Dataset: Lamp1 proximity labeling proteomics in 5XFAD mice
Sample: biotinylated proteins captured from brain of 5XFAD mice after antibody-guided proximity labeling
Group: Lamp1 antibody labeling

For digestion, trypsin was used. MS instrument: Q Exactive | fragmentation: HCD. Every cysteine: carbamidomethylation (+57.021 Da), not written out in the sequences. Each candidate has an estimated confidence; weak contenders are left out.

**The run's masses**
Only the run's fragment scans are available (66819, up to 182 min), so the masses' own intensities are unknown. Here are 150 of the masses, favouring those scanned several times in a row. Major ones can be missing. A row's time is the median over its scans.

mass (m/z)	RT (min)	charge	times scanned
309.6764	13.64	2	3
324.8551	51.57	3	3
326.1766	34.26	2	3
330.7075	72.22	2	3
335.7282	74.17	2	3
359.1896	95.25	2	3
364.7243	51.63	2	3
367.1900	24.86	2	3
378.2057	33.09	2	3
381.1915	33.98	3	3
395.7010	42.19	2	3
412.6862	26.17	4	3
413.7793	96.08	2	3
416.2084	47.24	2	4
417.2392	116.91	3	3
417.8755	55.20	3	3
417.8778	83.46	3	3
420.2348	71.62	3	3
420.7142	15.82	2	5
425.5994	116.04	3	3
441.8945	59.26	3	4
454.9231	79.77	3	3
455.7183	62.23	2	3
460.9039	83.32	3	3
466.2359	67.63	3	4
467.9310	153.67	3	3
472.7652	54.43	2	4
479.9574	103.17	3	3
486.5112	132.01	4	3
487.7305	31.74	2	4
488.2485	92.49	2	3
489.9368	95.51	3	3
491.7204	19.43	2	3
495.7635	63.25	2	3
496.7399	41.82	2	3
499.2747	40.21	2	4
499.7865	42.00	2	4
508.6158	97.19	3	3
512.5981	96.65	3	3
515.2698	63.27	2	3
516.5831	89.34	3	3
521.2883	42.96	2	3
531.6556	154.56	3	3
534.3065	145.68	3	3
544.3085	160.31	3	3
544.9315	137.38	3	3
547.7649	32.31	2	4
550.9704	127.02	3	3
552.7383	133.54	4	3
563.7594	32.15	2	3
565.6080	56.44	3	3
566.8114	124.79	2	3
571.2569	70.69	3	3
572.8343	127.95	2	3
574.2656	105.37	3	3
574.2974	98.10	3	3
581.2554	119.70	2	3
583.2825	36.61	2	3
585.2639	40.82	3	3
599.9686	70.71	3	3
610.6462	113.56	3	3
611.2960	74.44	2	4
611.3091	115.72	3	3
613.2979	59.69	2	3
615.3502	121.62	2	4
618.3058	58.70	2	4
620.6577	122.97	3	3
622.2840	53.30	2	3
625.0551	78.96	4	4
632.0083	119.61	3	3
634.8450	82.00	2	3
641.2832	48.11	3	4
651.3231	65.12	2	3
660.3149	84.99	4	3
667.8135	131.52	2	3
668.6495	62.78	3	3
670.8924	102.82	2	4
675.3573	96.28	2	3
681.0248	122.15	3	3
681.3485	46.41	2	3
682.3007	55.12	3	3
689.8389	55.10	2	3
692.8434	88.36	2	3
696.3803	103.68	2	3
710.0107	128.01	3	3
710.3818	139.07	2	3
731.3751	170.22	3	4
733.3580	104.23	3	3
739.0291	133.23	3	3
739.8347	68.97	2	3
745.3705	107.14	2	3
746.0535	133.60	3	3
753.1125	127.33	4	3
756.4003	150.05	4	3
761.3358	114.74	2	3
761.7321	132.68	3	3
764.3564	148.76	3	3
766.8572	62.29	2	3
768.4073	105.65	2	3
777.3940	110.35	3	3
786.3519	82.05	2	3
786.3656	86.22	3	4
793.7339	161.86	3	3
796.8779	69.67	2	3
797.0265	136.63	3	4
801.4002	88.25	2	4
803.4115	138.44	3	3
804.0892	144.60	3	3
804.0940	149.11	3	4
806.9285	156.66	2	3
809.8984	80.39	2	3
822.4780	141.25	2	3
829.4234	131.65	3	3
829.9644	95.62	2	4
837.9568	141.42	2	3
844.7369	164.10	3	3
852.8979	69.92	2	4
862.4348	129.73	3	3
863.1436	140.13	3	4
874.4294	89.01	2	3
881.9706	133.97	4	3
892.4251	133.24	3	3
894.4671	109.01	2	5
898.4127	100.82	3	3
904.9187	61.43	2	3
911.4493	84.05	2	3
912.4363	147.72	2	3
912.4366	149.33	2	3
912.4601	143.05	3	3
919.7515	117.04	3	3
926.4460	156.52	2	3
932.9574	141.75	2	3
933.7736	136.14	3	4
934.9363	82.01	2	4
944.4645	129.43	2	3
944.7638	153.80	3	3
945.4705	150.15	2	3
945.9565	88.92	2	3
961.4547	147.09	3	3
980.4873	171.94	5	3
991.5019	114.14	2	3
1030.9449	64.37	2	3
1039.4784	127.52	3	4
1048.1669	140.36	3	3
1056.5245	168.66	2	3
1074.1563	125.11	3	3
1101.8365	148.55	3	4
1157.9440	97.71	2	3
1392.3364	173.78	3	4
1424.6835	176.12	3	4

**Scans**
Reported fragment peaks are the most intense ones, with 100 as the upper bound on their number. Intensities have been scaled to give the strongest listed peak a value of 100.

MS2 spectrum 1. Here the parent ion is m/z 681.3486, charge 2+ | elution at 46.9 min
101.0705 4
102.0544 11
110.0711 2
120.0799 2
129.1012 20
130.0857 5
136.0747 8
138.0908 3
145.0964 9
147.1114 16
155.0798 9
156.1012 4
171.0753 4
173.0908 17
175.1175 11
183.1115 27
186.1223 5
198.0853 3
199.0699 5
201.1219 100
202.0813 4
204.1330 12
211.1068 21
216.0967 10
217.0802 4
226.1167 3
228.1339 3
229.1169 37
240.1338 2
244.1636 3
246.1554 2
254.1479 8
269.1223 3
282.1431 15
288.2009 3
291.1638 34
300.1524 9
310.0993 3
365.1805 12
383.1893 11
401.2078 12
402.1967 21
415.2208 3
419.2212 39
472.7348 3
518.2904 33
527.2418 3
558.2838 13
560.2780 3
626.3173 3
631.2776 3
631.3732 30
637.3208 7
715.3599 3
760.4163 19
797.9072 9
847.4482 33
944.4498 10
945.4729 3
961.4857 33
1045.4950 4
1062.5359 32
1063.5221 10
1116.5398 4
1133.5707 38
Ions assigned: y1 +K = 147.1114; y2 +G = 204.1330; y3 +S = 291.1638; y4 +Q = 419.2212; y5 +V = 518.2904; y6 +L = 631.3732; y7 +E = 760.4163; y8 +S = 847.4482; y9 +N = 961.4857; y10 +T = 1062.5359; y11 +A = 1133.5707; b2 +EV = 229.1169; b3 +A = 300.1524; y1-18 = 129.1012; y1-17 = 130.0857; y2-18 = 186.1223; y4-17 = 402.1967; y8-18^2 = 415.2208; y9-17^2 = 472.7348; y11-17 = 1116.5398; y11-18^2 = 558.2838; b2-18 = 211.1068; b3-18 = 282.1431; b4-18 = 383.1893; a1 = 102.0544; a2 = 201.1219; internal AT-28 = 145.0964; internal AT-18 = 155.0798; internal AT = 173.0908; internal TN-18 = 198.0853; internal SE-18 = 199.0699; internal NS = 202.0813; internal TN = 216.0967; internal SE = 217.0802; internal VQ = 228.1339; immonium Q = 101.0705
Hits:
1) EVATNSELVQSGK (high)

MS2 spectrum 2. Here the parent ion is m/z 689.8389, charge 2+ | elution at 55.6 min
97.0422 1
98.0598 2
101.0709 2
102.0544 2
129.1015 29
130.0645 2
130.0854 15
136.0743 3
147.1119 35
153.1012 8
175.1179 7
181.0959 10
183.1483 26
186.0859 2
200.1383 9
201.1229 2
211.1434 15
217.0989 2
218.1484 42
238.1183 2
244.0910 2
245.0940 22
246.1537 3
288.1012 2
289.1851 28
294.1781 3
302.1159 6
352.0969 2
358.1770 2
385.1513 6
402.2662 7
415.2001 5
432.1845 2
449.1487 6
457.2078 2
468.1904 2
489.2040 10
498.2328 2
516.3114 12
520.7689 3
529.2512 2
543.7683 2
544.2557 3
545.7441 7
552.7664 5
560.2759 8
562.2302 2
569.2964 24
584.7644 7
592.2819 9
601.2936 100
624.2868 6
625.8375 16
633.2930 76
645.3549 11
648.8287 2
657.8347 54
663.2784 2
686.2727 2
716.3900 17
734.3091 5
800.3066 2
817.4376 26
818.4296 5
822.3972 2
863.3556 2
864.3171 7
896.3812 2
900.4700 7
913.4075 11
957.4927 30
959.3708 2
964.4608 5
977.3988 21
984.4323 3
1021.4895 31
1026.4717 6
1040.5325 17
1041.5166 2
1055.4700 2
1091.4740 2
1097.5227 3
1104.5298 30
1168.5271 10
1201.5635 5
Ions assigned: y1 +K = 147.1119; y2 +A = 218.1484; y3 +A = 289.1851; y4 +L = 402.2662; y5 +N = 516.3114; y6 +E = 645.3549; y7 +A = 716.3900; y8 +T = 817.4376; y9 +M(ox) = 964.4608; y10 +G = 1021.4895; y11 +M(ox) = 1168.5271; y11^2 = 584.7644; y12^2 +P = 633.2930; b2 +LP = 211.1434; b3 +M(ox) = 358.1770; b4 +G = 415.2001; b5 +M(ox) = 562.2302; b6 +T = 663.2784; b7 +A = 734.3091; b8 +E = 863.3556; b9 +N = 977.3988; y1-18 = 129.1015; y1-17 = 130.0854; y2-18 = 200.1383; y2-17 = 201.1229; y9-64 = 900.4700; y10-64 = 957.4927; y11-64 = 1104.5298; y11-64^2 = 552.7664; y12-64^2 = 601.2936; y12-18^2 = 624.2868; b3-64 = 294.1781; b5-64 = 498.2328; b9-64 = 913.4075; b11-64 = 1097.5227; a2 = 183.1483; parent-64^2 = 657.8347; internal PM(ox)-28 = 217.0989; internal EN = 244.0910; internal PM(ox) = 245.0940; internal PM(ox)G = 302.1159; internal M(ox)GM(ox) = 352.0969; internal PM(ox)GM(ox) = 449.1487; immonium E = 102.0544
Hits:
1) LPM(ox)GM(ox)TAENLAAK (high)

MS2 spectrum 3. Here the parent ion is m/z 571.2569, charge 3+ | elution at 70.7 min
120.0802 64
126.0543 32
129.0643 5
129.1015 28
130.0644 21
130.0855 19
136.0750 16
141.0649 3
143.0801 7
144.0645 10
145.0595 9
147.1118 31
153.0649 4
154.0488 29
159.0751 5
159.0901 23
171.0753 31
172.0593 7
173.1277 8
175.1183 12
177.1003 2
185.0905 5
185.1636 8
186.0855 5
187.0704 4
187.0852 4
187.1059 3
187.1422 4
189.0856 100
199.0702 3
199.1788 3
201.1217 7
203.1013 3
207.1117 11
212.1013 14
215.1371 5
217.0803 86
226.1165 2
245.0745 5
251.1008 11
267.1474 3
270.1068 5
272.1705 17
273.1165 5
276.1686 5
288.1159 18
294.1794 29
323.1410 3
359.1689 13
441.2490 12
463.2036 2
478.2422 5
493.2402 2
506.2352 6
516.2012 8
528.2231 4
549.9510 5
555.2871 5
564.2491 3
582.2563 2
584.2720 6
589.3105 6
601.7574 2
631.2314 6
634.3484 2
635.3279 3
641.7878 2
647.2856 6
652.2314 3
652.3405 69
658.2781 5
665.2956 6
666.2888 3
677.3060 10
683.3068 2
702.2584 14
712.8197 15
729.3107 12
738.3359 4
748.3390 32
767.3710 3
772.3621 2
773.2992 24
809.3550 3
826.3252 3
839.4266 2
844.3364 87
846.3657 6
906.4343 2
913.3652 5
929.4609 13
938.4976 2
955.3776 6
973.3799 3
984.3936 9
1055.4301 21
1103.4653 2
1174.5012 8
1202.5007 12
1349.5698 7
Ions assigned: y1 +K = 147.1118; y2 +F = 294.1794; y3 +F = 441.2490; y4 +N = 555.2871; y5 +P = 652.3405; y6 +D = 767.3710; y9^2 +RED = 584.2720; y10^2 +D = 641.7878; y11^2 +A = 677.3060; y12^2 +A = 712.8197; y13^2 +A = 748.3390; b2 +SE = 217.0803; b3 +A = 288.1159; y1-18 = 129.1015; y1-17 = 130.0855; y2-18 = 276.1686; b2-18 = 199.0702; b3-18 = 270.1068; b7-18 = 683.3068; a2 = 189.0856; internal AA = 143.0801; internal AD-28 = 159.0751; internal AD = 187.0704; internal PN = 212.1013; internal ED = 245.0745; internal PNF = 359.1689; internal PNFF = 506.2352; internal DRED = 516.2012; immonium F = 120.0802
Hits:
1) SEAAADREDDPNFFK (high)

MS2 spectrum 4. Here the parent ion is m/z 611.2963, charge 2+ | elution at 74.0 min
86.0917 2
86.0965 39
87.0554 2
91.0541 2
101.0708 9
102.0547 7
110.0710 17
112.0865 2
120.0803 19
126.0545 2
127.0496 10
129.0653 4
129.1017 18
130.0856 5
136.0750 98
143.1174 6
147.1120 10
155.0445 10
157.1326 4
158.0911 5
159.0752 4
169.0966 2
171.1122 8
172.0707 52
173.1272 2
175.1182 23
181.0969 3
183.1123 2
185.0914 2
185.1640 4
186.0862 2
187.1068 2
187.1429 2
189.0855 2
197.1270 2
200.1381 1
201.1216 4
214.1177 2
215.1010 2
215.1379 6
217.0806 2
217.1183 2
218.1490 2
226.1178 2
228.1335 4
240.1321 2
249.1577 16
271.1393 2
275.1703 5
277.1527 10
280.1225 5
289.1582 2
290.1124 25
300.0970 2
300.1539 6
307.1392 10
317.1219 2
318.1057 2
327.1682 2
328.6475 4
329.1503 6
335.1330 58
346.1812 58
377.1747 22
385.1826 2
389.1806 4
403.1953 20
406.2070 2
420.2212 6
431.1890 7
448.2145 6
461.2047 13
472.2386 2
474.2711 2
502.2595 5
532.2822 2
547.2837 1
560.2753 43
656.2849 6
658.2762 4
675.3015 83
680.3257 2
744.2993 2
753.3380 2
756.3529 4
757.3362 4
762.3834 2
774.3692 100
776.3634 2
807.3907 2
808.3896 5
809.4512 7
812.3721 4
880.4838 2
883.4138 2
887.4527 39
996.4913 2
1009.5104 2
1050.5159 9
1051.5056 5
Ions assigned: y1 +R = 175.1182; y2 +N = 289.1582; y3 +G = 346.1812; y4 +D = 461.2047; y5 +V = 560.2753; y6 +D = 675.3015; y7 +V = 774.3692; y8 +L = 887.4527; y9 +Y = 1050.5159; b2 +GN = 172.0707; b3 +Y = 335.1330; b4 +L = 448.2145; b5 +V = 547.2837; y1-17 = 158.0911; y6-17 = 658.2762; y7-18 = 756.3529; y7-17 = 757.3362; b2-17 = 155.0445; b3-18 = 317.1219; b3-17 = 318.1057; b4-17 = 431.1890; a3 = 307.1392; a4 = 420.2212; internal VD-28 = 187.1068; internal VD = 215.1010; internal YL-28 = 249.1577; internal YL = 277.1527; immonium L/I = 86.0965; immonium N = 87.0554; immonium R-17 = 112.0865; immonium Y = 136.0750
Hits:
1) GNYLVDVDGNR (high)

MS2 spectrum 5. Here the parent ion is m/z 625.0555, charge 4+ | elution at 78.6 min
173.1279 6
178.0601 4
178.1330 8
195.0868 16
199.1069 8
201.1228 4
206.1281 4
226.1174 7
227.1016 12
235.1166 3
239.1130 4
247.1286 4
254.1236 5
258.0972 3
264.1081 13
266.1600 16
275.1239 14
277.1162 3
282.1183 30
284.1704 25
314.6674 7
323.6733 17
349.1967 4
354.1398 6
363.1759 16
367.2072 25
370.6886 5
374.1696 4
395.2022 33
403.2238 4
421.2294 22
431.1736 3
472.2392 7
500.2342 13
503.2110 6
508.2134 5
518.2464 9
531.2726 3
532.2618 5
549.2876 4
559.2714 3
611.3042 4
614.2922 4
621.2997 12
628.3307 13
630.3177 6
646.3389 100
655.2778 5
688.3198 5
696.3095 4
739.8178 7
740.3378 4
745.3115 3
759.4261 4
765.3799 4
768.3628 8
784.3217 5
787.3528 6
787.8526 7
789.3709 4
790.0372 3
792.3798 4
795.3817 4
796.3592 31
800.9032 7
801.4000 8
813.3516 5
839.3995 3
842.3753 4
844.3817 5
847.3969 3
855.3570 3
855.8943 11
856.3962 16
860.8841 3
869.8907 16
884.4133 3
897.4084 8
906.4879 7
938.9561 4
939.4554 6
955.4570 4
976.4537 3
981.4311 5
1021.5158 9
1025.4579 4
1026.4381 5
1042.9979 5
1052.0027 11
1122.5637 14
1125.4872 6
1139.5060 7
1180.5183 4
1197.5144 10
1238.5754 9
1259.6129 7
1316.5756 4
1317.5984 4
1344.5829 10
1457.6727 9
Ions assigned: y2 +HK = 284.1704; y3 +H = 421.2294; y4 +Q = 549.2876; y5 +P = 646.3389; y5^2 = 323.6733; y6 +I = 759.4261; y7 +F = 906.4879; y8 +D = 1021.5158; y9 +T = 1122.5637; y10 +H = 1259.6129; y10^2 = 630.3177; y13^2 +GNV = 765.3799; y14^2 +A = 800.9032; y16^2 +FE = 938.9561; y18^2 +PE = 1052.0027; y21^3 +SGH = 795.3817; b2 +LS = 201.1228; b4 +GH = 395.2022; b6 +PE = 621.2997; b7 +F = 768.3628; b8 +E = 897.4084; b10 +AG = 1025.4579; b11 +N = 1139.5060; b12 +V = 1238.5754; b13^2 +H = 688.3198; b15^2 +TD = 796.3592; b16^2 +F = 869.8907; y2-18 = 266.1600; y4-18 = 531.2726; y4-17 = 532.2618; y14-17^2 = 792.3798; y18-18^2 = 1042.9979; b15-18^2 = 787.3528; b15-17^2 = 787.8526; b16-18^2 = 860.8841; a2 = 173.1279; a4 = 367.2072; internal GH = 195.0868; internal PE-28 = 199.1069; internal PQ = 226.1174; internal PE = 227.1016; internal HP = 235.1166; internal HT = 239.1130; internal HH-28 = 247.1286; internal SGH-18 = 264.1081; internal HH = 275.1239; internal EF = 277.1162; internal SGH = 282.1183; internal HTD = 354.1398; internal PQH = 363.1759; internal PEF = 374.1696; internal PQHH = 500.2342; internal PEFE = 503.2110; y14^2+i = 801.4000; y16^2+i = 939.4554
Hits:
1) LSGHPEFEAGNVHTDFIPQHHK (high)

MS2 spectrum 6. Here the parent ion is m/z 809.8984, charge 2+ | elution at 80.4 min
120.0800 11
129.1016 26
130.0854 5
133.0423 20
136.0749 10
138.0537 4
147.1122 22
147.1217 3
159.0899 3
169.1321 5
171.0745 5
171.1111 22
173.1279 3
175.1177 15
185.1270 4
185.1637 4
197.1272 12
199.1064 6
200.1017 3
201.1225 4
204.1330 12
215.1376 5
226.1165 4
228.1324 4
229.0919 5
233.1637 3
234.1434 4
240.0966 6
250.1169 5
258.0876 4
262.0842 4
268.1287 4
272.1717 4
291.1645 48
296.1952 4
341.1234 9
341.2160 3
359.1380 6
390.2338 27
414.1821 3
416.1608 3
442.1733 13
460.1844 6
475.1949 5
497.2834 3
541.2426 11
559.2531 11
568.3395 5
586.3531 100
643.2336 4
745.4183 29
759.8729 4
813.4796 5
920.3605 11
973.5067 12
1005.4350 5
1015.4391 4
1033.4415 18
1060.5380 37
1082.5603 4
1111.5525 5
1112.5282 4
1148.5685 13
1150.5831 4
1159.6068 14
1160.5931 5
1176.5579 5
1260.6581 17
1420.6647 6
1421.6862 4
Ions assigned: y1 +K = 147.1122; y2 +G = 204.1330; y3 +S = 291.1645; y4 +V = 390.2338; y6 +PV = 586.3531; y8 +NI = 813.4796; y9 +C = 973.5067; y10 +S = 1060.5380; y11 +V = 1159.6068; y12 +T = 1260.6581; b2 +TP = 199.1064; b3 +C = 359.1380; b4 +T = 460.1844; b5 +V = 559.2531; b8 +SCN = 920.3605; b9 +I = 1033.4415; y1-18 = 129.1016; y1-17 = 130.0854; y6-18 = 568.3395; y7-18^2 = 341.2160; b3-18 = 341.1234; b4-18 = 442.1733; b5-18 = 541.2426; b9-18 = 1015.4391; a2 = 171.1111; internal PV-28 = 169.1321; internal TV-28 = 173.1279; internal PV = 197.1272; internal TV = 201.1225; internal NI = 228.1324; internal PC = 258.0876; internal CT = 262.0842; internal PVV = 296.1952; internal SCNI = 475.1949; immonium C(cam) = 133.0423
Hits:
1) TPCTVSCNIPVVSGK (high)

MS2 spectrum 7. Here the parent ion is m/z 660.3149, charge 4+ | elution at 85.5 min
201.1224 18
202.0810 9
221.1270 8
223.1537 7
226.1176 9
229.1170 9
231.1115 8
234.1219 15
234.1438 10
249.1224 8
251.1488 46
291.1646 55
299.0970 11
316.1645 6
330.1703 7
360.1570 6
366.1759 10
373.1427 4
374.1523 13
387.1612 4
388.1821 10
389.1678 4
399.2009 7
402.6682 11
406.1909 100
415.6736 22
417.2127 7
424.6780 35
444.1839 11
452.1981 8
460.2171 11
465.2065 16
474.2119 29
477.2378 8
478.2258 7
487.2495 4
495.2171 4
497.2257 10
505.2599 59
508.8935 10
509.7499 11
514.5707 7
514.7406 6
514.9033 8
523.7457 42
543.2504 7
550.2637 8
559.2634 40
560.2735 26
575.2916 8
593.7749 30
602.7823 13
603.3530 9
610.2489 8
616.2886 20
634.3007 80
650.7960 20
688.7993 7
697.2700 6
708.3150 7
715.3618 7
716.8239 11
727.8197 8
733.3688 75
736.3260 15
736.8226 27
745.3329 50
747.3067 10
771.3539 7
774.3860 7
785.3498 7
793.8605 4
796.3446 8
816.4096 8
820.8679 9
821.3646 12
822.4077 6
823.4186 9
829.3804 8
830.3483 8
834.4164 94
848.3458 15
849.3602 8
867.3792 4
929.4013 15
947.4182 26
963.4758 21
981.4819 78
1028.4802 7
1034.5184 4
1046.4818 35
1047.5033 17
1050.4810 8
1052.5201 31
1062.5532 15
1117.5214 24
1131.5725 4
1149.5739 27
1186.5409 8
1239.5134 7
Ions assigned: y2 +SK = 234.1438; y3 +G = 291.1646; y4 +D = 406.1909; y5 +V = 505.2599; y6 +E = 634.3007; y7 +V = 733.3688; y8 +T = 834.4164; y9 +F = 981.4819; y10 +A = 1052.5201; y11 +P = 1149.5739; y11^2 = 575.2916; b2 +LH = 251.1488; b3 +D = 366.1759; b4 +E = 495.2171; b5 +D = 610.2489; b6 +H = 747.3067; b6^2 = 374.1523; b7 +T = 848.3458; b7^2 = 424.6780; b8 +V = 947.4182; b8^2 = 474.2119; b9 +V = 1046.4818; b9^2 = 523.7457; b10 +A = 1117.5214; b10^2 = 559.2634; b11^2 +S = 602.7823; b13^2 +NN = 716.8239; b14^2 +G = 745.3329; b14^3 = 497.2257; b15^2 +P = 793.8605; b16^2 +A = 829.3804; y4-18 = 388.1821; y4-17 = 389.1678; y5-18 = 487.2495; y6-18 = 616.2886; y7-18 = 715.3618; y8-18 = 816.4096; y9-18 = 963.4758; y10-18 = 1034.5184; y11-18 = 1131.5725; b7-18^2 = 415.6736; b8-18 = 929.4013; b8-18^2 = 465.2065; b9-18 = 1028.4802; b9-18^2 = 514.7406; b10-18^2 = 550.2637; b11-18 = 1186.5409; b11-18^2 = 593.7749; b12-18^2 = 650.7960; b13-17^2 = 708.3150; b14-18^2 = 736.3260; b14-17^2 = 736.8226; b15-17^2 = 785.3498; b16-17^2 = 820.8679; a2 = 223.1537; internal TV = 201.1224; internal SN = 202.0810; internal FT-28 = 221.1270; internal GPA = 226.1176; internal VE = 229.1170; internal FT-18 = 231.1115; internal FT = 249.1224; internal PAF = 316.1645; internal SNNG = 373.1427; internal ASNN = 387.1612; internal PAFT = 417.2127; b16-17^2+i = 821.3646
Hits:
1) LHDEDHTVVASNNGPAFTVEVDGSK (high)

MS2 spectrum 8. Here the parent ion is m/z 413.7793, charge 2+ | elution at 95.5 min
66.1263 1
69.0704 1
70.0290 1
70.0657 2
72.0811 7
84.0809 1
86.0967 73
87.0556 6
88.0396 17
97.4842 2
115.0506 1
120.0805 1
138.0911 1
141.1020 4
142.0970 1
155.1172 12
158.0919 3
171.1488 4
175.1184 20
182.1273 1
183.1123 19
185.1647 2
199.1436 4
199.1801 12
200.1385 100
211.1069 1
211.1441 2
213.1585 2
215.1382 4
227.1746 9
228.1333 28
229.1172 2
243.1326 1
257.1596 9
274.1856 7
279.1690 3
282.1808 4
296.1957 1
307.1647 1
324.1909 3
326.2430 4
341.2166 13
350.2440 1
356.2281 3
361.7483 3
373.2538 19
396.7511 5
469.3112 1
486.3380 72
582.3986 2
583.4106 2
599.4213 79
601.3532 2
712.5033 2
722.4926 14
Ions assigned: y1 +R = 175.1184; y2 +V = 274.1856; y3 +V = 373.2538; y4 +L = 486.3380; y5 +I = 599.4213; y6 +L = 712.5033; b2 +NL = 228.1333; b3 +I = 341.2166; y1-17 = 158.0919; y2-17 = 257.1596; y3-17 = 356.2281; y4-17 = 469.3112; y5-17 = 582.3986; b2-17 = 211.1069; b3-17 = 324.1909; a1 = 87.0556; a2 = 200.1385; internal VV-28 = 171.1488; internal LV-28 = 185.1647; internal VV = 199.1436; internal LI-28 = 199.1801; internal LV = 213.1585; internal LI = 227.1746; internal ILV = 326.2430; immonium V = 72.0811; immonium L/I = 86.0967
Hits:
1) NLILVVR (high)

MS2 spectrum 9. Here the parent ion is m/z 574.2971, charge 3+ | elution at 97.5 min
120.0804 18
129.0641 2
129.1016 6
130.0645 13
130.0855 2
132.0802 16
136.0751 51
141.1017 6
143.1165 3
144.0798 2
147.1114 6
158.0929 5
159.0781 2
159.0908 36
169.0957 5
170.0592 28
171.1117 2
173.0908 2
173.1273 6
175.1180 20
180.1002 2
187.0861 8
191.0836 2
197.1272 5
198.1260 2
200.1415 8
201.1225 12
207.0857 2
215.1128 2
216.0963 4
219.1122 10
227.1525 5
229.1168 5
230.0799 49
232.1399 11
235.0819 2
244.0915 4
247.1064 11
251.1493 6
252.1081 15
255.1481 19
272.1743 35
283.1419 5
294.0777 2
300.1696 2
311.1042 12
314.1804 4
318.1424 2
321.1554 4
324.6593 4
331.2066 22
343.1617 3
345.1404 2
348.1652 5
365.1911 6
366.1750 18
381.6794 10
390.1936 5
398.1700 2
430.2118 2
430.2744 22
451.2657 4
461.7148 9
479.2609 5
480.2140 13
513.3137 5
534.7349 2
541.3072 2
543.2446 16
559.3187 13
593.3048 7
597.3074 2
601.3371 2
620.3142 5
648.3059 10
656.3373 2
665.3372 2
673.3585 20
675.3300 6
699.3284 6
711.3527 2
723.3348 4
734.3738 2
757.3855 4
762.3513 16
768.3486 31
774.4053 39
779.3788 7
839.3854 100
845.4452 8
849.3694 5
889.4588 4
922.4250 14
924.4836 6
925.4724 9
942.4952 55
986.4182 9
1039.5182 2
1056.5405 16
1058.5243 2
Ions assigned: y1 +R = 175.1180; y2 +G = 232.1399; y3 +V = 331.2066; y4 +V = 430.2744; y5 +E = 559.3187; y6 +N = 673.3585; y7 +T = 774.4053; y8 +A = 845.4452; y9 +P = 942.4952; y10 +N = 1056.5405; y11^2 +H = 597.3074; y13^2 +DI = 711.3527; b2 +WI = 300.1696; b5 +DIH = 665.3372; b6 +N = 779.3788; b6^2 = 390.1936; y1-17 = 158.0929; y2-17 = 215.1128; y3-17 = 314.1804; y5-18 = 541.3072; y6-17 = 656.3373; y7-17 = 757.3855; y9-18 = 924.4836; y9-17 = 925.4724; y10-17 = 1039.5182; b6-17 = 762.3513; b6-17^2 = 381.6794; a2 = 272.1743; internal NEV = 343.1617; internal TNE = 345.1404; internal IHN = 365.1911; internal DIH = 366.1750; internal IDIH = 479.2609; internal DIHN = 480.2140; immonium W = 159.0908
Hits:
1) WIDIHNPATNEVVGR (high)

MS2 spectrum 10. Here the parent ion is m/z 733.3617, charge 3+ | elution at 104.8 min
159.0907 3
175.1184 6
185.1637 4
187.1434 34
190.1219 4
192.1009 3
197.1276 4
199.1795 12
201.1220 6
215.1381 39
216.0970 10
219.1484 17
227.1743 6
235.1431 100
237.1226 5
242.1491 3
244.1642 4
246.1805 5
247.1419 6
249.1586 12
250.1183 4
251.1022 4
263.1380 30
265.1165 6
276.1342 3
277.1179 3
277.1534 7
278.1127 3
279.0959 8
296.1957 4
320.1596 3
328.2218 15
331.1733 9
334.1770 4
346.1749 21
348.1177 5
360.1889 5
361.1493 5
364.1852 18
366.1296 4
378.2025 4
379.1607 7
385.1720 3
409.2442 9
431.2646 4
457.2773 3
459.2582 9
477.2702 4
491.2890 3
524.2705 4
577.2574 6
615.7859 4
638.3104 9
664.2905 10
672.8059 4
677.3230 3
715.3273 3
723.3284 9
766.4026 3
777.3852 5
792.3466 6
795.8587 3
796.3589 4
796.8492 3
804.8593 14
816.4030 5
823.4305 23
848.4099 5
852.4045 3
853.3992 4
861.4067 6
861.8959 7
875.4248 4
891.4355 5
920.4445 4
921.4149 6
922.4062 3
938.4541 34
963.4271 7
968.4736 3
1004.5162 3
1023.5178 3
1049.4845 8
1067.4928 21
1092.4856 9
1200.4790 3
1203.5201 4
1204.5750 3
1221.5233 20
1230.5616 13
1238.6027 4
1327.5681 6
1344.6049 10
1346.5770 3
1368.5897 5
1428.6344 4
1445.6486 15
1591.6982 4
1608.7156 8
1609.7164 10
Ions assigned: y2 +VK = 246.1805; y3 +Y = 409.2442; y4 +D = 524.2705; y5 +N = 638.3104; y6 +K = 766.4026; y7 +G = 823.4305; y8 +N(deam) = 938.4541; y9 +E = 1067.4928; y10 +Y = 1230.5616; y10^2 = 615.7859; y11 +N = 1344.6049; y11^2 = 672.8059; y12 +T = 1445.6486; y12^2 = 723.3284; y13 +Y = 1608.7156; y13^2 = 804.8593; y14^2 +I = 861.4067; y16^2 +TL = 968.4736; b2 +YV = 263.1380; b3 +T = 364.1852; b4 +L = 477.2702; y8-18 = 920.4445; y9-18 = 1049.4845; y11-17 = 1327.5681; y11-17^2 = 664.2905; y12-17 = 1428.6344; y13-17 = 1591.6982; y13-18^2 = 795.8587; y13-17^2 = 796.3589; y14-18^2 = 852.4045; b3-18 = 346.1749; b4-18 = 459.2582; a2 = 235.1431; internal TL-28 = 187.1434; internal TL-18 = 197.1276; internal LI-28 = 199.1795; internal VT = 201.1220; internal TL = 215.1381; internal TN = 216.0970; internal LI = 227.1743; internal YT-28 = 237.1226; internal IY-28 = 249.1586; internal NY-28 = 250.1183; internal DY-28 = 251.1022; internal YT = 265.1165; internal IY = 277.1534; internal NY = 278.1127; internal DY = 279.0959; internal TLI = 328.2218; internal IYT-18 = 360.1889; internal YTN-18 = 361.1493; internal IYT = 378.2025; internal YTN = 379.1607; internal TLIY = 491.2890; y13+i = 1609.7164
Hits:
1) YVTLIYTNYEN(deam)GKNDYVK (high)

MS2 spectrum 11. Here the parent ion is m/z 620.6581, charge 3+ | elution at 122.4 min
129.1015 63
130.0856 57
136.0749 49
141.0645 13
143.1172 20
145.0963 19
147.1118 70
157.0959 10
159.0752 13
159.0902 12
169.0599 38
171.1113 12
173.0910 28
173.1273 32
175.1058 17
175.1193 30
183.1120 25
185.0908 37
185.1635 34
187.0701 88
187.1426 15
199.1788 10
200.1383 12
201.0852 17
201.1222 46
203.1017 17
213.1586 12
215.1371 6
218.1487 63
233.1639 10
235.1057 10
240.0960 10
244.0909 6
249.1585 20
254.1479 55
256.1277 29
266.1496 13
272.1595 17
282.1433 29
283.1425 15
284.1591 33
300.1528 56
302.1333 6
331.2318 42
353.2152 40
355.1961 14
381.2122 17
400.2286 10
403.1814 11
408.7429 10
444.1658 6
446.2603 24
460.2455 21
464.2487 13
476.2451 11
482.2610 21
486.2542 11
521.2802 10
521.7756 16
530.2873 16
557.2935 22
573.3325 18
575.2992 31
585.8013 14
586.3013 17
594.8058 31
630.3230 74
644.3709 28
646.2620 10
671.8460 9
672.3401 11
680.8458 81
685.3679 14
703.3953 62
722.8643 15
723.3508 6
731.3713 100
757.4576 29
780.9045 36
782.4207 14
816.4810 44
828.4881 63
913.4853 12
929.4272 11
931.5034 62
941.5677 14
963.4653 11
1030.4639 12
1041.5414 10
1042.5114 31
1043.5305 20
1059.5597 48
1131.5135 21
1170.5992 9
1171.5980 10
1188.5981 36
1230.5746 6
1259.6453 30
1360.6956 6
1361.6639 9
Ions assigned: y1 +K = 147.1118; y2 +A = 218.1487; y3 +I = 331.2318; y4 +D = 446.2603; y5 +E = 575.2992; y6 +K = 703.3953; y7 +I = 816.4810; y7^2 = 408.7429; y8 +D = 931.5034; y9 +Q = 1059.5597; y9^2 = 530.2873; y10 +E = 1188.5981; y10^2 = 594.8058; y11 +A = 1259.6453; y11^2 = 630.3230; y12 +T = 1360.6956; y12^2 = 680.8458; y13^2 +T = 731.3713; y14^2 +V = 780.9045; b2 +EG = 187.0701; b3 +I = 300.1528; y1-18 = 129.1015; y1-17 = 130.0856; y2-18 = 200.1383; y2-17 = 201.1222; y5-18 = 557.2935; y7-17^2 = 400.2286; y8-18 = 913.4853; y9-18 = 1041.5414; y9-18^2 = 521.2802; y9-17^2 = 521.7756; y10-18 = 1170.5992; y10-18^2 = 585.8013; y12-18^2 = 671.8460; y12-17^2 = 672.3401; y13-17^2 = 722.8643; b2-18 = 169.0599; b3-18 = 282.1433; b4-18 = 381.2122; b5-18 = 482.2610; a2 = 159.0752; a3 = 272.1595; internal GI-28 = 143.1172; internal TA-28 = 145.0963; internal GI = 171.1113; internal TA = 173.0910; internal TT-28 = 175.1058; internal TT-18 = 185.0908; internal IV-28 = 185.1635; internal AE = 201.0852; internal TT = 203.1017; internal IV = 213.1586; internal QD = 244.0909; internal TAE = 302.1333; internal TTAE = 403.1814; internal DIKE = 486.2542; y10-18^2+i = 586.3013; y10-18+i = 1171.5980
Hits:
1) EGIVTTAEQDIKEDIAK (high)

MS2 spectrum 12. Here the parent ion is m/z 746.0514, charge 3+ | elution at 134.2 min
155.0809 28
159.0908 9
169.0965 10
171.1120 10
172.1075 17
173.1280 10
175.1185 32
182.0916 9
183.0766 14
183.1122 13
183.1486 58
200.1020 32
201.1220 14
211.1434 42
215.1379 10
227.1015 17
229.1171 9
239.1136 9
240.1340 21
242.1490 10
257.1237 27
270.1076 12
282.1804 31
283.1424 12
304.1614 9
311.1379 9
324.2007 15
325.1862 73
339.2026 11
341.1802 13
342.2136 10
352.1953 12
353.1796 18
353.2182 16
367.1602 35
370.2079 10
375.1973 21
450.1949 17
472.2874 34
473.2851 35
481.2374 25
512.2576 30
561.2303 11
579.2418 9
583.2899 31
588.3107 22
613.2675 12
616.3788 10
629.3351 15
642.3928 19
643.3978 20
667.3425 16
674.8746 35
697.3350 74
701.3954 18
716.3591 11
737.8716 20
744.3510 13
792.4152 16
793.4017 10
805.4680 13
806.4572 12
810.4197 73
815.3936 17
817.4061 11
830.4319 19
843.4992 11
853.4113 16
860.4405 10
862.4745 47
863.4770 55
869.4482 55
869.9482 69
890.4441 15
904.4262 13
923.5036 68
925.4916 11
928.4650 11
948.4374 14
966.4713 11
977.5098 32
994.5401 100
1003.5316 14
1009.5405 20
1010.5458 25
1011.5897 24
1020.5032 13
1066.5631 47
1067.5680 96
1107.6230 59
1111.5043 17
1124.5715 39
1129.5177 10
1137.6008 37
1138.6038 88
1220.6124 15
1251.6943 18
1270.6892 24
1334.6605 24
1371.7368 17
Ions assigned: y1 +R = 175.1185; y2 +E = 304.1614; y3 +A = 375.1973; y4 +H = 512.2576; y5 +A = 583.2899; y6 +N = 697.3350; y7 +L = 810.4197; y8 +L = 923.5036; y9 +A = 994.5401; y10 +L = 1107.6230; y11 +Y = 1270.6892; y12 +T = 1371.7368; y14^2 +PD = 792.4152; y16^2 +PG = 869.4482; b2 +QA = 200.1020; b3 +G = 257.1237; b4 +I = 370.2079; b11 = 1129.5177; y5-18^2 = 283.1424; y9-17 = 977.5098; y16-18^2 = 860.4405; b2-18 = 182.0916; b2-17 = 183.0766; b3-18 = 239.1136; b4-18 = 352.1953; b4-17 = 353.1796; b5-18 = 481.2374; b10-18 = 948.4374; b11-18 = 1111.5043; a2 = 172.1075; a4 = 342.2136; internal AGI = 242.1490; internal GPD = 270.1076; internal PGPD = 367.1602; y16^2+i = 869.9482
Hits:
1) QAGIEPGPDTYLALLNAHAER (high)

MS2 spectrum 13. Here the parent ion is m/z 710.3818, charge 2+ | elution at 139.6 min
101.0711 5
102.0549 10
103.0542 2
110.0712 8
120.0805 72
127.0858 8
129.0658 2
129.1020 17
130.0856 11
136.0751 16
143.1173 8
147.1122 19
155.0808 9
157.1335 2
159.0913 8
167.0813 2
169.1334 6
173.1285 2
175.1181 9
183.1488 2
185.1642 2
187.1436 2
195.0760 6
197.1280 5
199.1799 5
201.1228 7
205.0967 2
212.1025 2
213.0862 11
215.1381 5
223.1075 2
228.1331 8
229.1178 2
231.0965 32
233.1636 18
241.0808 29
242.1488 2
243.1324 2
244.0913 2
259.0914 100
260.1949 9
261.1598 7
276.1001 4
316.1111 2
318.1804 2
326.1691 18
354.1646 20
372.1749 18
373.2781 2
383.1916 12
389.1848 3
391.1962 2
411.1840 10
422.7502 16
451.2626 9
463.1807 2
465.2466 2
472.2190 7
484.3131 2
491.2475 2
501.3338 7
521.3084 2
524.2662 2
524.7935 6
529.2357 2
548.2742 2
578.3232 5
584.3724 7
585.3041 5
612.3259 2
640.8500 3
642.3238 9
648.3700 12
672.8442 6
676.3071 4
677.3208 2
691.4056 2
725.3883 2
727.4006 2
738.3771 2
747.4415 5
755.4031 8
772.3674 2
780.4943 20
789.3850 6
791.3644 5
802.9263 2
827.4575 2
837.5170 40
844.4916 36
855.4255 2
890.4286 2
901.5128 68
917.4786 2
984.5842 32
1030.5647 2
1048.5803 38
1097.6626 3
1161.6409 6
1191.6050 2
Ions assigned: y1 +K = 147.1122; y2 +L = 260.1949; y3 +I = 373.2781; y4 +Q = 501.3338; y5 +M(ox) = 648.3700; y6 +V = 747.4415; y7 +P = 844.4916; y7^2 = 422.7502; y8 +G = 901.5128; y8^2 = 451.2626; y9 +F = 1048.5803; y9^2 = 524.7935; b2 +EE = 259.0914; b3 +I = 372.1749; y1-18 = 129.1020; y1-17 = 130.0856; y4-17 = 484.3131; y5-64 = 584.3724; y7-64 = 780.4943; y7-17 = 827.4575; y8-64 = 837.5170; y9-64 = 984.5842; y10-64 = 1097.6626; b2-18 = 241.0808; b3-18 = 354.1646; b8-64 = 855.4255; a1 = 102.0549; a2 = 231.0965; internal GP-28 = 127.0858; internal GP = 155.0808; internal PV-28 = 169.1334; internal PV = 197.1280; internal FG = 205.0967; internal EI-28 = 215.1381; internal IF-28 = 233.1636; internal QI = 242.1488; internal EI = 243.1324; internal IF = 261.1598; internal M(ox)Q = 276.1001; internal IFG = 318.1804; internal M(ox)QI = 389.1848; internal PVM(ox)Q = 472.2190; internal PVM(ox)QI = 585.3041; immonium Q = 101.0711; immonium F = 120.0805
Hits:
1) EEIFGPVM(ox)QILK (high)

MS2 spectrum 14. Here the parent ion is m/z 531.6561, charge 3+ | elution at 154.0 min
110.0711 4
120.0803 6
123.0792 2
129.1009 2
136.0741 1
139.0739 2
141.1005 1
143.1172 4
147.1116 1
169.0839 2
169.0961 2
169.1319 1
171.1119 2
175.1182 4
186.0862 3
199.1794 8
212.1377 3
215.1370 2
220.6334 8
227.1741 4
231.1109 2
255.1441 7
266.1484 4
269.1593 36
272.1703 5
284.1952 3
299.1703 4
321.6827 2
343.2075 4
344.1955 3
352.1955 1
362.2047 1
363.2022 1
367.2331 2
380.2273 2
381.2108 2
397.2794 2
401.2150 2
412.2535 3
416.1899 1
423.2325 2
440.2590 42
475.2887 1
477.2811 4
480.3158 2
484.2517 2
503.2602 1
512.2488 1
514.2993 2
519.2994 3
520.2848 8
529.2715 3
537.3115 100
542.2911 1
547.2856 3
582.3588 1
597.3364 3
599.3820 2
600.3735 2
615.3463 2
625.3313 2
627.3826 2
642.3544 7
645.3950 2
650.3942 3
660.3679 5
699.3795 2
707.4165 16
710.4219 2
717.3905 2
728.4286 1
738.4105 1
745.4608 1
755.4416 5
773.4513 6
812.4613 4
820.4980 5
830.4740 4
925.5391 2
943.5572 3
Ions assigned: y1 +R = 175.1182; y2 +P = 272.1703; y3 +A = 343.2075; y4 +P = 440.2590; y4^2 = 220.6334; y5 +P = 537.3115; y5^2 = 269.1593; y6 +I = 650.3942; y7 +G = 707.4165; y8 +I = 820.4980; b2 +LL = 227.1741; b3 +G = 284.1952; b4 +Q = 412.2535; b6 +FT = 660.3679; b7 +L = 773.4513; b9 +IG = 943.5572; y2-17 = 255.1441; y4-17 = 423.2325; y5-17 = 520.2848; b5-17 = 542.2911; b6-18 = 642.3544; b7-18 = 755.4416; b9-18 = 925.5391; a2 = 199.1794; a7 = 745.4608; internal PA-28 = 141.1005; internal LG-28 = 143.1172; internal PA = 169.0961; internal LG = 171.1119; internal GQ = 186.0862; internal TL = 215.1370; internal PPA = 266.1484; internal LGQ = 299.1703; internal FTL-18 = 344.1955; internal FTL = 362.2047; internal PPAP = 363.2022; internal LIGI = 397.2794; internal FTLI = 475.2887; immonium F = 120.0803
Hits:
1) LLGQFTLIGIPPAPR (high)

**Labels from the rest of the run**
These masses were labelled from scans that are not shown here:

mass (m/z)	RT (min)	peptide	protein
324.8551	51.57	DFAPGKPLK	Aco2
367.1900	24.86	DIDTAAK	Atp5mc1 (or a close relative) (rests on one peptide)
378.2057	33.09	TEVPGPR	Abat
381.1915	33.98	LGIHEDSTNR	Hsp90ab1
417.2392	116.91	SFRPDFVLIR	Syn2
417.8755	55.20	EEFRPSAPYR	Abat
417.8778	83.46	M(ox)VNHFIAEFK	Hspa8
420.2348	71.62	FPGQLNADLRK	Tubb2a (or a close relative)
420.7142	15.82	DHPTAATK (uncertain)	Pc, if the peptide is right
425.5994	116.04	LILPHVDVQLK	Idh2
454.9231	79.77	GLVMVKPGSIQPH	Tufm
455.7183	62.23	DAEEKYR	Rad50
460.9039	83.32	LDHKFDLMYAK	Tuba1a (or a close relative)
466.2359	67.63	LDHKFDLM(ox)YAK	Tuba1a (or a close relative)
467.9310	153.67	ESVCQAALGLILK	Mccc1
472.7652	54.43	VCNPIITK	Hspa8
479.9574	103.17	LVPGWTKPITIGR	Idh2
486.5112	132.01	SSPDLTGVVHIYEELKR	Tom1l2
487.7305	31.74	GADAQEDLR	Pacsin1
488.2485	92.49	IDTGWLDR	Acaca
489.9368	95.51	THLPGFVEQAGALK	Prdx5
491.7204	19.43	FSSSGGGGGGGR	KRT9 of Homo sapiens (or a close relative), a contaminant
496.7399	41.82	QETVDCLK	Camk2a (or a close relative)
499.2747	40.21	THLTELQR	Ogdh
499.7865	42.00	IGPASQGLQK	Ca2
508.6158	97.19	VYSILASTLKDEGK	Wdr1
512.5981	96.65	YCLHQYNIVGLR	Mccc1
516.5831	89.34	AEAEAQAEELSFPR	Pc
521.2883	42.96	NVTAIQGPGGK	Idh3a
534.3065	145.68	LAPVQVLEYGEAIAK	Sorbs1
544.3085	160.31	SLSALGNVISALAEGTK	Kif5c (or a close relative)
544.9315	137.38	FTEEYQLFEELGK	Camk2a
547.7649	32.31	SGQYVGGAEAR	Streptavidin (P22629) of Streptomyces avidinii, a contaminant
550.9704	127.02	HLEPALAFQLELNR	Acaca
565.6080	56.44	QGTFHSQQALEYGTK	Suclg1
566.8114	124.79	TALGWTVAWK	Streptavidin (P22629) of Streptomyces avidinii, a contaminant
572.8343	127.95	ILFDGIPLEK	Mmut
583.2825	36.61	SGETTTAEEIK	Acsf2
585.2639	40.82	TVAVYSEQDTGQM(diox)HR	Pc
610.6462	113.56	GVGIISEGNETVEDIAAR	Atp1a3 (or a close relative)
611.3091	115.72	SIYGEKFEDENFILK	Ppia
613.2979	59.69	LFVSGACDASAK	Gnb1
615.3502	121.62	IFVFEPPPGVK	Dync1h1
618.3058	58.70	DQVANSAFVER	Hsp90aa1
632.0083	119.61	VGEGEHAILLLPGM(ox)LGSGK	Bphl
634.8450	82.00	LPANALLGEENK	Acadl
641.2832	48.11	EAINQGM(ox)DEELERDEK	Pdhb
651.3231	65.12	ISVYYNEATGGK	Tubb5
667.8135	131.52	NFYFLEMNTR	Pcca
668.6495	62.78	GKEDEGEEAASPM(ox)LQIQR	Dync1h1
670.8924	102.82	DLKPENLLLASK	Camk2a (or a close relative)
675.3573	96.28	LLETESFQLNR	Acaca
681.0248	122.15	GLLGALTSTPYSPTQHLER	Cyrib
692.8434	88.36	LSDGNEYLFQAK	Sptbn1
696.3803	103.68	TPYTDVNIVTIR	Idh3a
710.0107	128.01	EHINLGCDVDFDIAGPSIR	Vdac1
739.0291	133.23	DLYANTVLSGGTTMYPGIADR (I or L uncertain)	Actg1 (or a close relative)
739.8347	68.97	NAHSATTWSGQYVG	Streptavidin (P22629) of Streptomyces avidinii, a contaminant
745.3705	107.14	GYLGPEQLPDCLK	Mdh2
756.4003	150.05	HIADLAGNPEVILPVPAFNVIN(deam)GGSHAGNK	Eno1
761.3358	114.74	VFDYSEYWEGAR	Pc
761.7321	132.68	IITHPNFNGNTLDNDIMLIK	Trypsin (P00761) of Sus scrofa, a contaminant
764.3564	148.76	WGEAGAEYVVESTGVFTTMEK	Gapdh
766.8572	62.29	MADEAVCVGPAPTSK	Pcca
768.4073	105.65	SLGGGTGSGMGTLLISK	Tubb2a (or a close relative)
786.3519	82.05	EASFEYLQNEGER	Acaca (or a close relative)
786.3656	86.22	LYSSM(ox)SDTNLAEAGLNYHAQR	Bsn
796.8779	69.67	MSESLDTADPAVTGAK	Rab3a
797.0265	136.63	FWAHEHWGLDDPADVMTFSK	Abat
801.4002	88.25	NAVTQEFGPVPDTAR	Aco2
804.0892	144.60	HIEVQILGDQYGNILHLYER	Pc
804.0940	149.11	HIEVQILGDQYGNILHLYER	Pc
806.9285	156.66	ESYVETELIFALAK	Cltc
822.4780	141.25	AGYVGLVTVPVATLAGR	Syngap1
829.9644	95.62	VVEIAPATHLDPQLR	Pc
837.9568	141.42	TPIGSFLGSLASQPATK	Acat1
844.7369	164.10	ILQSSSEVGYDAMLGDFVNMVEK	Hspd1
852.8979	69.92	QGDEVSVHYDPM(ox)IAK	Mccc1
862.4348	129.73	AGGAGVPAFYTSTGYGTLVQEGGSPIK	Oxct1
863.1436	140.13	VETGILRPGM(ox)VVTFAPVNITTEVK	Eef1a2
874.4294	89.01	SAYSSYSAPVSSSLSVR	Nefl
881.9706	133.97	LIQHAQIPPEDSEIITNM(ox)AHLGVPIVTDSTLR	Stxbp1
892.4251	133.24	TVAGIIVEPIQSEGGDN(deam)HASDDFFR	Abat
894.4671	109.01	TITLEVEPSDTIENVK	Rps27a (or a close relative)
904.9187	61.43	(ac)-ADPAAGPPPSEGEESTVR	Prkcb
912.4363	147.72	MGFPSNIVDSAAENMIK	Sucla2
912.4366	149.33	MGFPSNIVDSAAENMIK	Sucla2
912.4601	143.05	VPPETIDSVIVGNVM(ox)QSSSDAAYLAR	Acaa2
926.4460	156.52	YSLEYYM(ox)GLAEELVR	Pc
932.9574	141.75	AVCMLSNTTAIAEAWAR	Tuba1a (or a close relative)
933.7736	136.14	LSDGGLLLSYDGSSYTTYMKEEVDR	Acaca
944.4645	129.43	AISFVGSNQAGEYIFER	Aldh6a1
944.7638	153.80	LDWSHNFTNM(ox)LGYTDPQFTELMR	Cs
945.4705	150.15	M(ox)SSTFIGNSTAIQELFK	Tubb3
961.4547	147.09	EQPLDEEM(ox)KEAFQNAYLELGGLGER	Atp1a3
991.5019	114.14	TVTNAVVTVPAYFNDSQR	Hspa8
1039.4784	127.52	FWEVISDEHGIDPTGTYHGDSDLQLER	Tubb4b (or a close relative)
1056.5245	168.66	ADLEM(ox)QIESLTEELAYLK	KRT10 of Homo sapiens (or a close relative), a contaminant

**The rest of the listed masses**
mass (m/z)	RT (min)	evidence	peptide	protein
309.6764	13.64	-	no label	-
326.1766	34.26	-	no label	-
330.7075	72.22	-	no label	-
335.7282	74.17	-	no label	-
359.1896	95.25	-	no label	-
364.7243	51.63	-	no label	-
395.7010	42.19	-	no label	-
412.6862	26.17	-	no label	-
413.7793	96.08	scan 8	NLILVVR	Cltc
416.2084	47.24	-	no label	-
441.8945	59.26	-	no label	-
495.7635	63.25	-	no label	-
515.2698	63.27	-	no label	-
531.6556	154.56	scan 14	LLGQFTLIGIPPAPR	Hspa9
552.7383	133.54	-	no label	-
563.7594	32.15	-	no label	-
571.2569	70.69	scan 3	SEAAADREDDPNFFK	Glud1
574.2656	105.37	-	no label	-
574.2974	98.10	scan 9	WIDIHNPATNEVVGR	Aldh6a1
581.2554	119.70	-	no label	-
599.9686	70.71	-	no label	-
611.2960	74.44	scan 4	GNYLVDVDGNR	Abat
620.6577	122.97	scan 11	EGIVTTAEQDIKEDIAK	Trap1
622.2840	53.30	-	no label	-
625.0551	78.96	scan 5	LSGHPEFEAGNVHTDFIPQHHK	Mccc1
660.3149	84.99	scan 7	LHDEDHTVVASNNGPAFTVEVDGSK	Pcca
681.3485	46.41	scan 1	EVATNSELVQSGK	KRT14 of Homo sapiens (or a close relative), a contaminant
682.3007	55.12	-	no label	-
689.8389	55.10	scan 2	LPM(ox)GM(ox)TAENLAAK	Acaa2
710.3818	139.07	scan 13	EEIFGPVM(ox)QILK	Aldh2
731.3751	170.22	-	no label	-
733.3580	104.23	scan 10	YVTLIYTNYEN(deam)GKNDYVK	Gstp1
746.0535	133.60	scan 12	QAGIEPGPDTYLALLNAHAER	Lrpprc
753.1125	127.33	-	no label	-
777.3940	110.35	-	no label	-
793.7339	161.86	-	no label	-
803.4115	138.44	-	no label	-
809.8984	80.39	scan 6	TPCTVSCNIPVVSGK	Fgb
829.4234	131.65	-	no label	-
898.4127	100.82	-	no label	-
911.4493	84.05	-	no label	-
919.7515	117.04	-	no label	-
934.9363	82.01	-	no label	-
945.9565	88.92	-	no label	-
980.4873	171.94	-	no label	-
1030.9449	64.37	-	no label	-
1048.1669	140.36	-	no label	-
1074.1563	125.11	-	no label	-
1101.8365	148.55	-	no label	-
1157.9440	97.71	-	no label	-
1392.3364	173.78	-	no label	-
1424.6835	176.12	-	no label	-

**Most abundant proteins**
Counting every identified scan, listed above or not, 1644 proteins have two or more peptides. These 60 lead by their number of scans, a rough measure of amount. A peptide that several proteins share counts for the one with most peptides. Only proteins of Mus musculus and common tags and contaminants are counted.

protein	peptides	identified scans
Pyruvate carboxylase, mitochondrial (Pc, Q05920)	175	1614
Streptavidin (P22629, Streptomyces avidinii), a common contaminant	48	1083
Acetyl-CoA carboxylase 1 (Acaca, Q5SWU9)	162	801
Propionyl-CoA carboxylase alpha chain, mitochondrial (Pcca, Q91ZA3)	76	657
Tubulin alpha-1A chain (Tuba1a, P68369) (or a close relative)	56	488
Methylcrotonoyl-CoA carboxylase subunit alpha, mitochondrial (Mccc1, Q99MR8)	55	464
Tubulin beta-2A chain (Tubb2a, Q7TMM9)	53	435
Cytoplasmic dynein 1 heavy chain 1 (Dync1h1, Q9JHU4)	220	428
Clathrin heavy chain 1 (Cltc, Q68FD5)	107	422
Spectrin alpha chain, non-erythrocytic 1 (Sptan1, P16546)	163	385
Spectrin beta chain, non-erythrocytic 1 (Sptbn1, Q62261)	127	353
Aconitate hydratase, mitochondrial (Aco2, Q99KI0)	54	318
Sodium/potassium-transporting ATPase subunit alpha-3 (Atp1a3, Q6PIC6)	56	249
Propionyl-CoA carboxylase beta chain, mitochondrial (Pccb, Q99MN9)	42	245
Glyceraldehyde-3-phosphate dehydrogenase (Gapdh, P16858)	31	233
Creatine kinase B-type (Ckb, Q04447)	23	212
Calcium/calmodulin-dependent protein kinase type II subunit alpha (Camk2a, P11798)	34	210
Actin, cytoplasmic 2 (Actg1, P63260)	29	208
Plectin (Plec, Q9QXS1)	141	193
Protein bassoon (Bsn, O88737)	105	180
Keratin, type II cytoskeletal 1 (KRT1, P04264, Homo sapiens), a common contaminant	53	178
Elongation factor Tu, mitochondrial (Tufm, Q8BFR5)	32	171
Keratin, type I cytoskeletal 10 (KRT10, P13645, Homo sapiens), a common contaminant	36	170
Dihydropyrimidinase-related protein 2 (Dpysl2, O08553)	27	160
4-aminobutyrate aminotransferase, mitochondrial (Abat, P61922)	37	158
Trifunctional enzyme subunit alpha, mitochondrial (Hadha, Q8BMS1)	40	154
Syntaxin-binding protein 1 (Stxbp1, O08599)	43	153
Heat shock cognate 71 kDa protein (Hspa8, P63017)	38	153
Stress-70 protein, mitochondrial (Hspa9, P38647)	39	148
Glutamate dehydrogenase 1, mitochondrial (Glud1, P26443)	34	143
Microtubule-associated protein 2 (Map2, P20357)	68	140
Dynamin-1 (Dnm1, P39053)	48	136
Pyruvate kinase PKM (Pkm, P52480)	43	135
Microtubule-associated protein 1A (Map1a, Q9QYR6)	76	132
Succinate--CoA ligase [ADP-forming] subunit beta, mitochondrial (Sucla2, Q9Z2I9)	30	131
Vesicle-fusing ATPase (Nsf, P46460)	48	130
Unconventional myosin-Va (Myo5a, Q99104)	72	129
Aspartate aminotransferase, mitochondrial (Got2, P05202)	33	126
Fatty acid synthase (Fasn, P19096)	75	120
Succinyl-CoA:3-ketoacid coenzyme A transferase 1, mitochondrial (Oxct1, Q9D0K2)	27	114
Methylmalonate-semialdehyde/malonate-semialdehyde dehydrogenase [acylating], mitochondrial (Aldh6a1, Q9EQ20)	33	113
Microtubule-associated protein 1B (Map1b, P14873)	67	112
Keratin, type I cytoskeletal 9 (KRT9, P35527, Homo sapiens), a common contaminant	32	111
Alpha-enolase (Eno1, P17182)	27	111
3-ketoacyl-CoA thiolase, mitochondrial (Acaa2, Q8BWT1)	24	111
Ankyrin-2 (Ank2, Q8C8R3)	72	110
Glutaminase kidney isoform, mitochondrial (Gls, D3Z7P3)	33	110
Methylcrotonoyl-CoA carboxylase beta chain, mitochondrial (Mccc2, Q3ULD5)	30	110
Malate dehydrogenase, mitochondrial (Mdh2, P08249)	20	109
Citrate synthase, mitochondrial (Cs, Q9CZU6)	31	108
ATP synthase F(1) complex catalytic subunit beta, mitochondrial (Atp5f1b, P56480)	27	107
Acetyl-CoA acetyltransferase, mitochondrial (Acat1, Q8QZT1)	28	105
Microtubule-associated protein 6 (Map6, Q7TSJ2)	48	104
Calcium/calmodulin-dependent protein kinase type II subunit beta (Camk2b, P28652)	21	103
Leucine-rich PPR motif-containing protein, mitochondrial (Lrpprc, Q6PB66)	57	102
Heat shock protein HSP 90-beta (Hsp90ab1, P11499)	35	102
60 kDa heat shock protein, mitochondrial (Hspd1, P63038)	36	101
2-oxoglutarate dehydrogenase complex component E1 (Ogdh, Q60597)	43	100
ATP synthase F(1) complex subunit alpha, mitochondrial (Atp5f1a, Q03265)	30	97
Glutamine synthetase (Glul, P15105)	23	97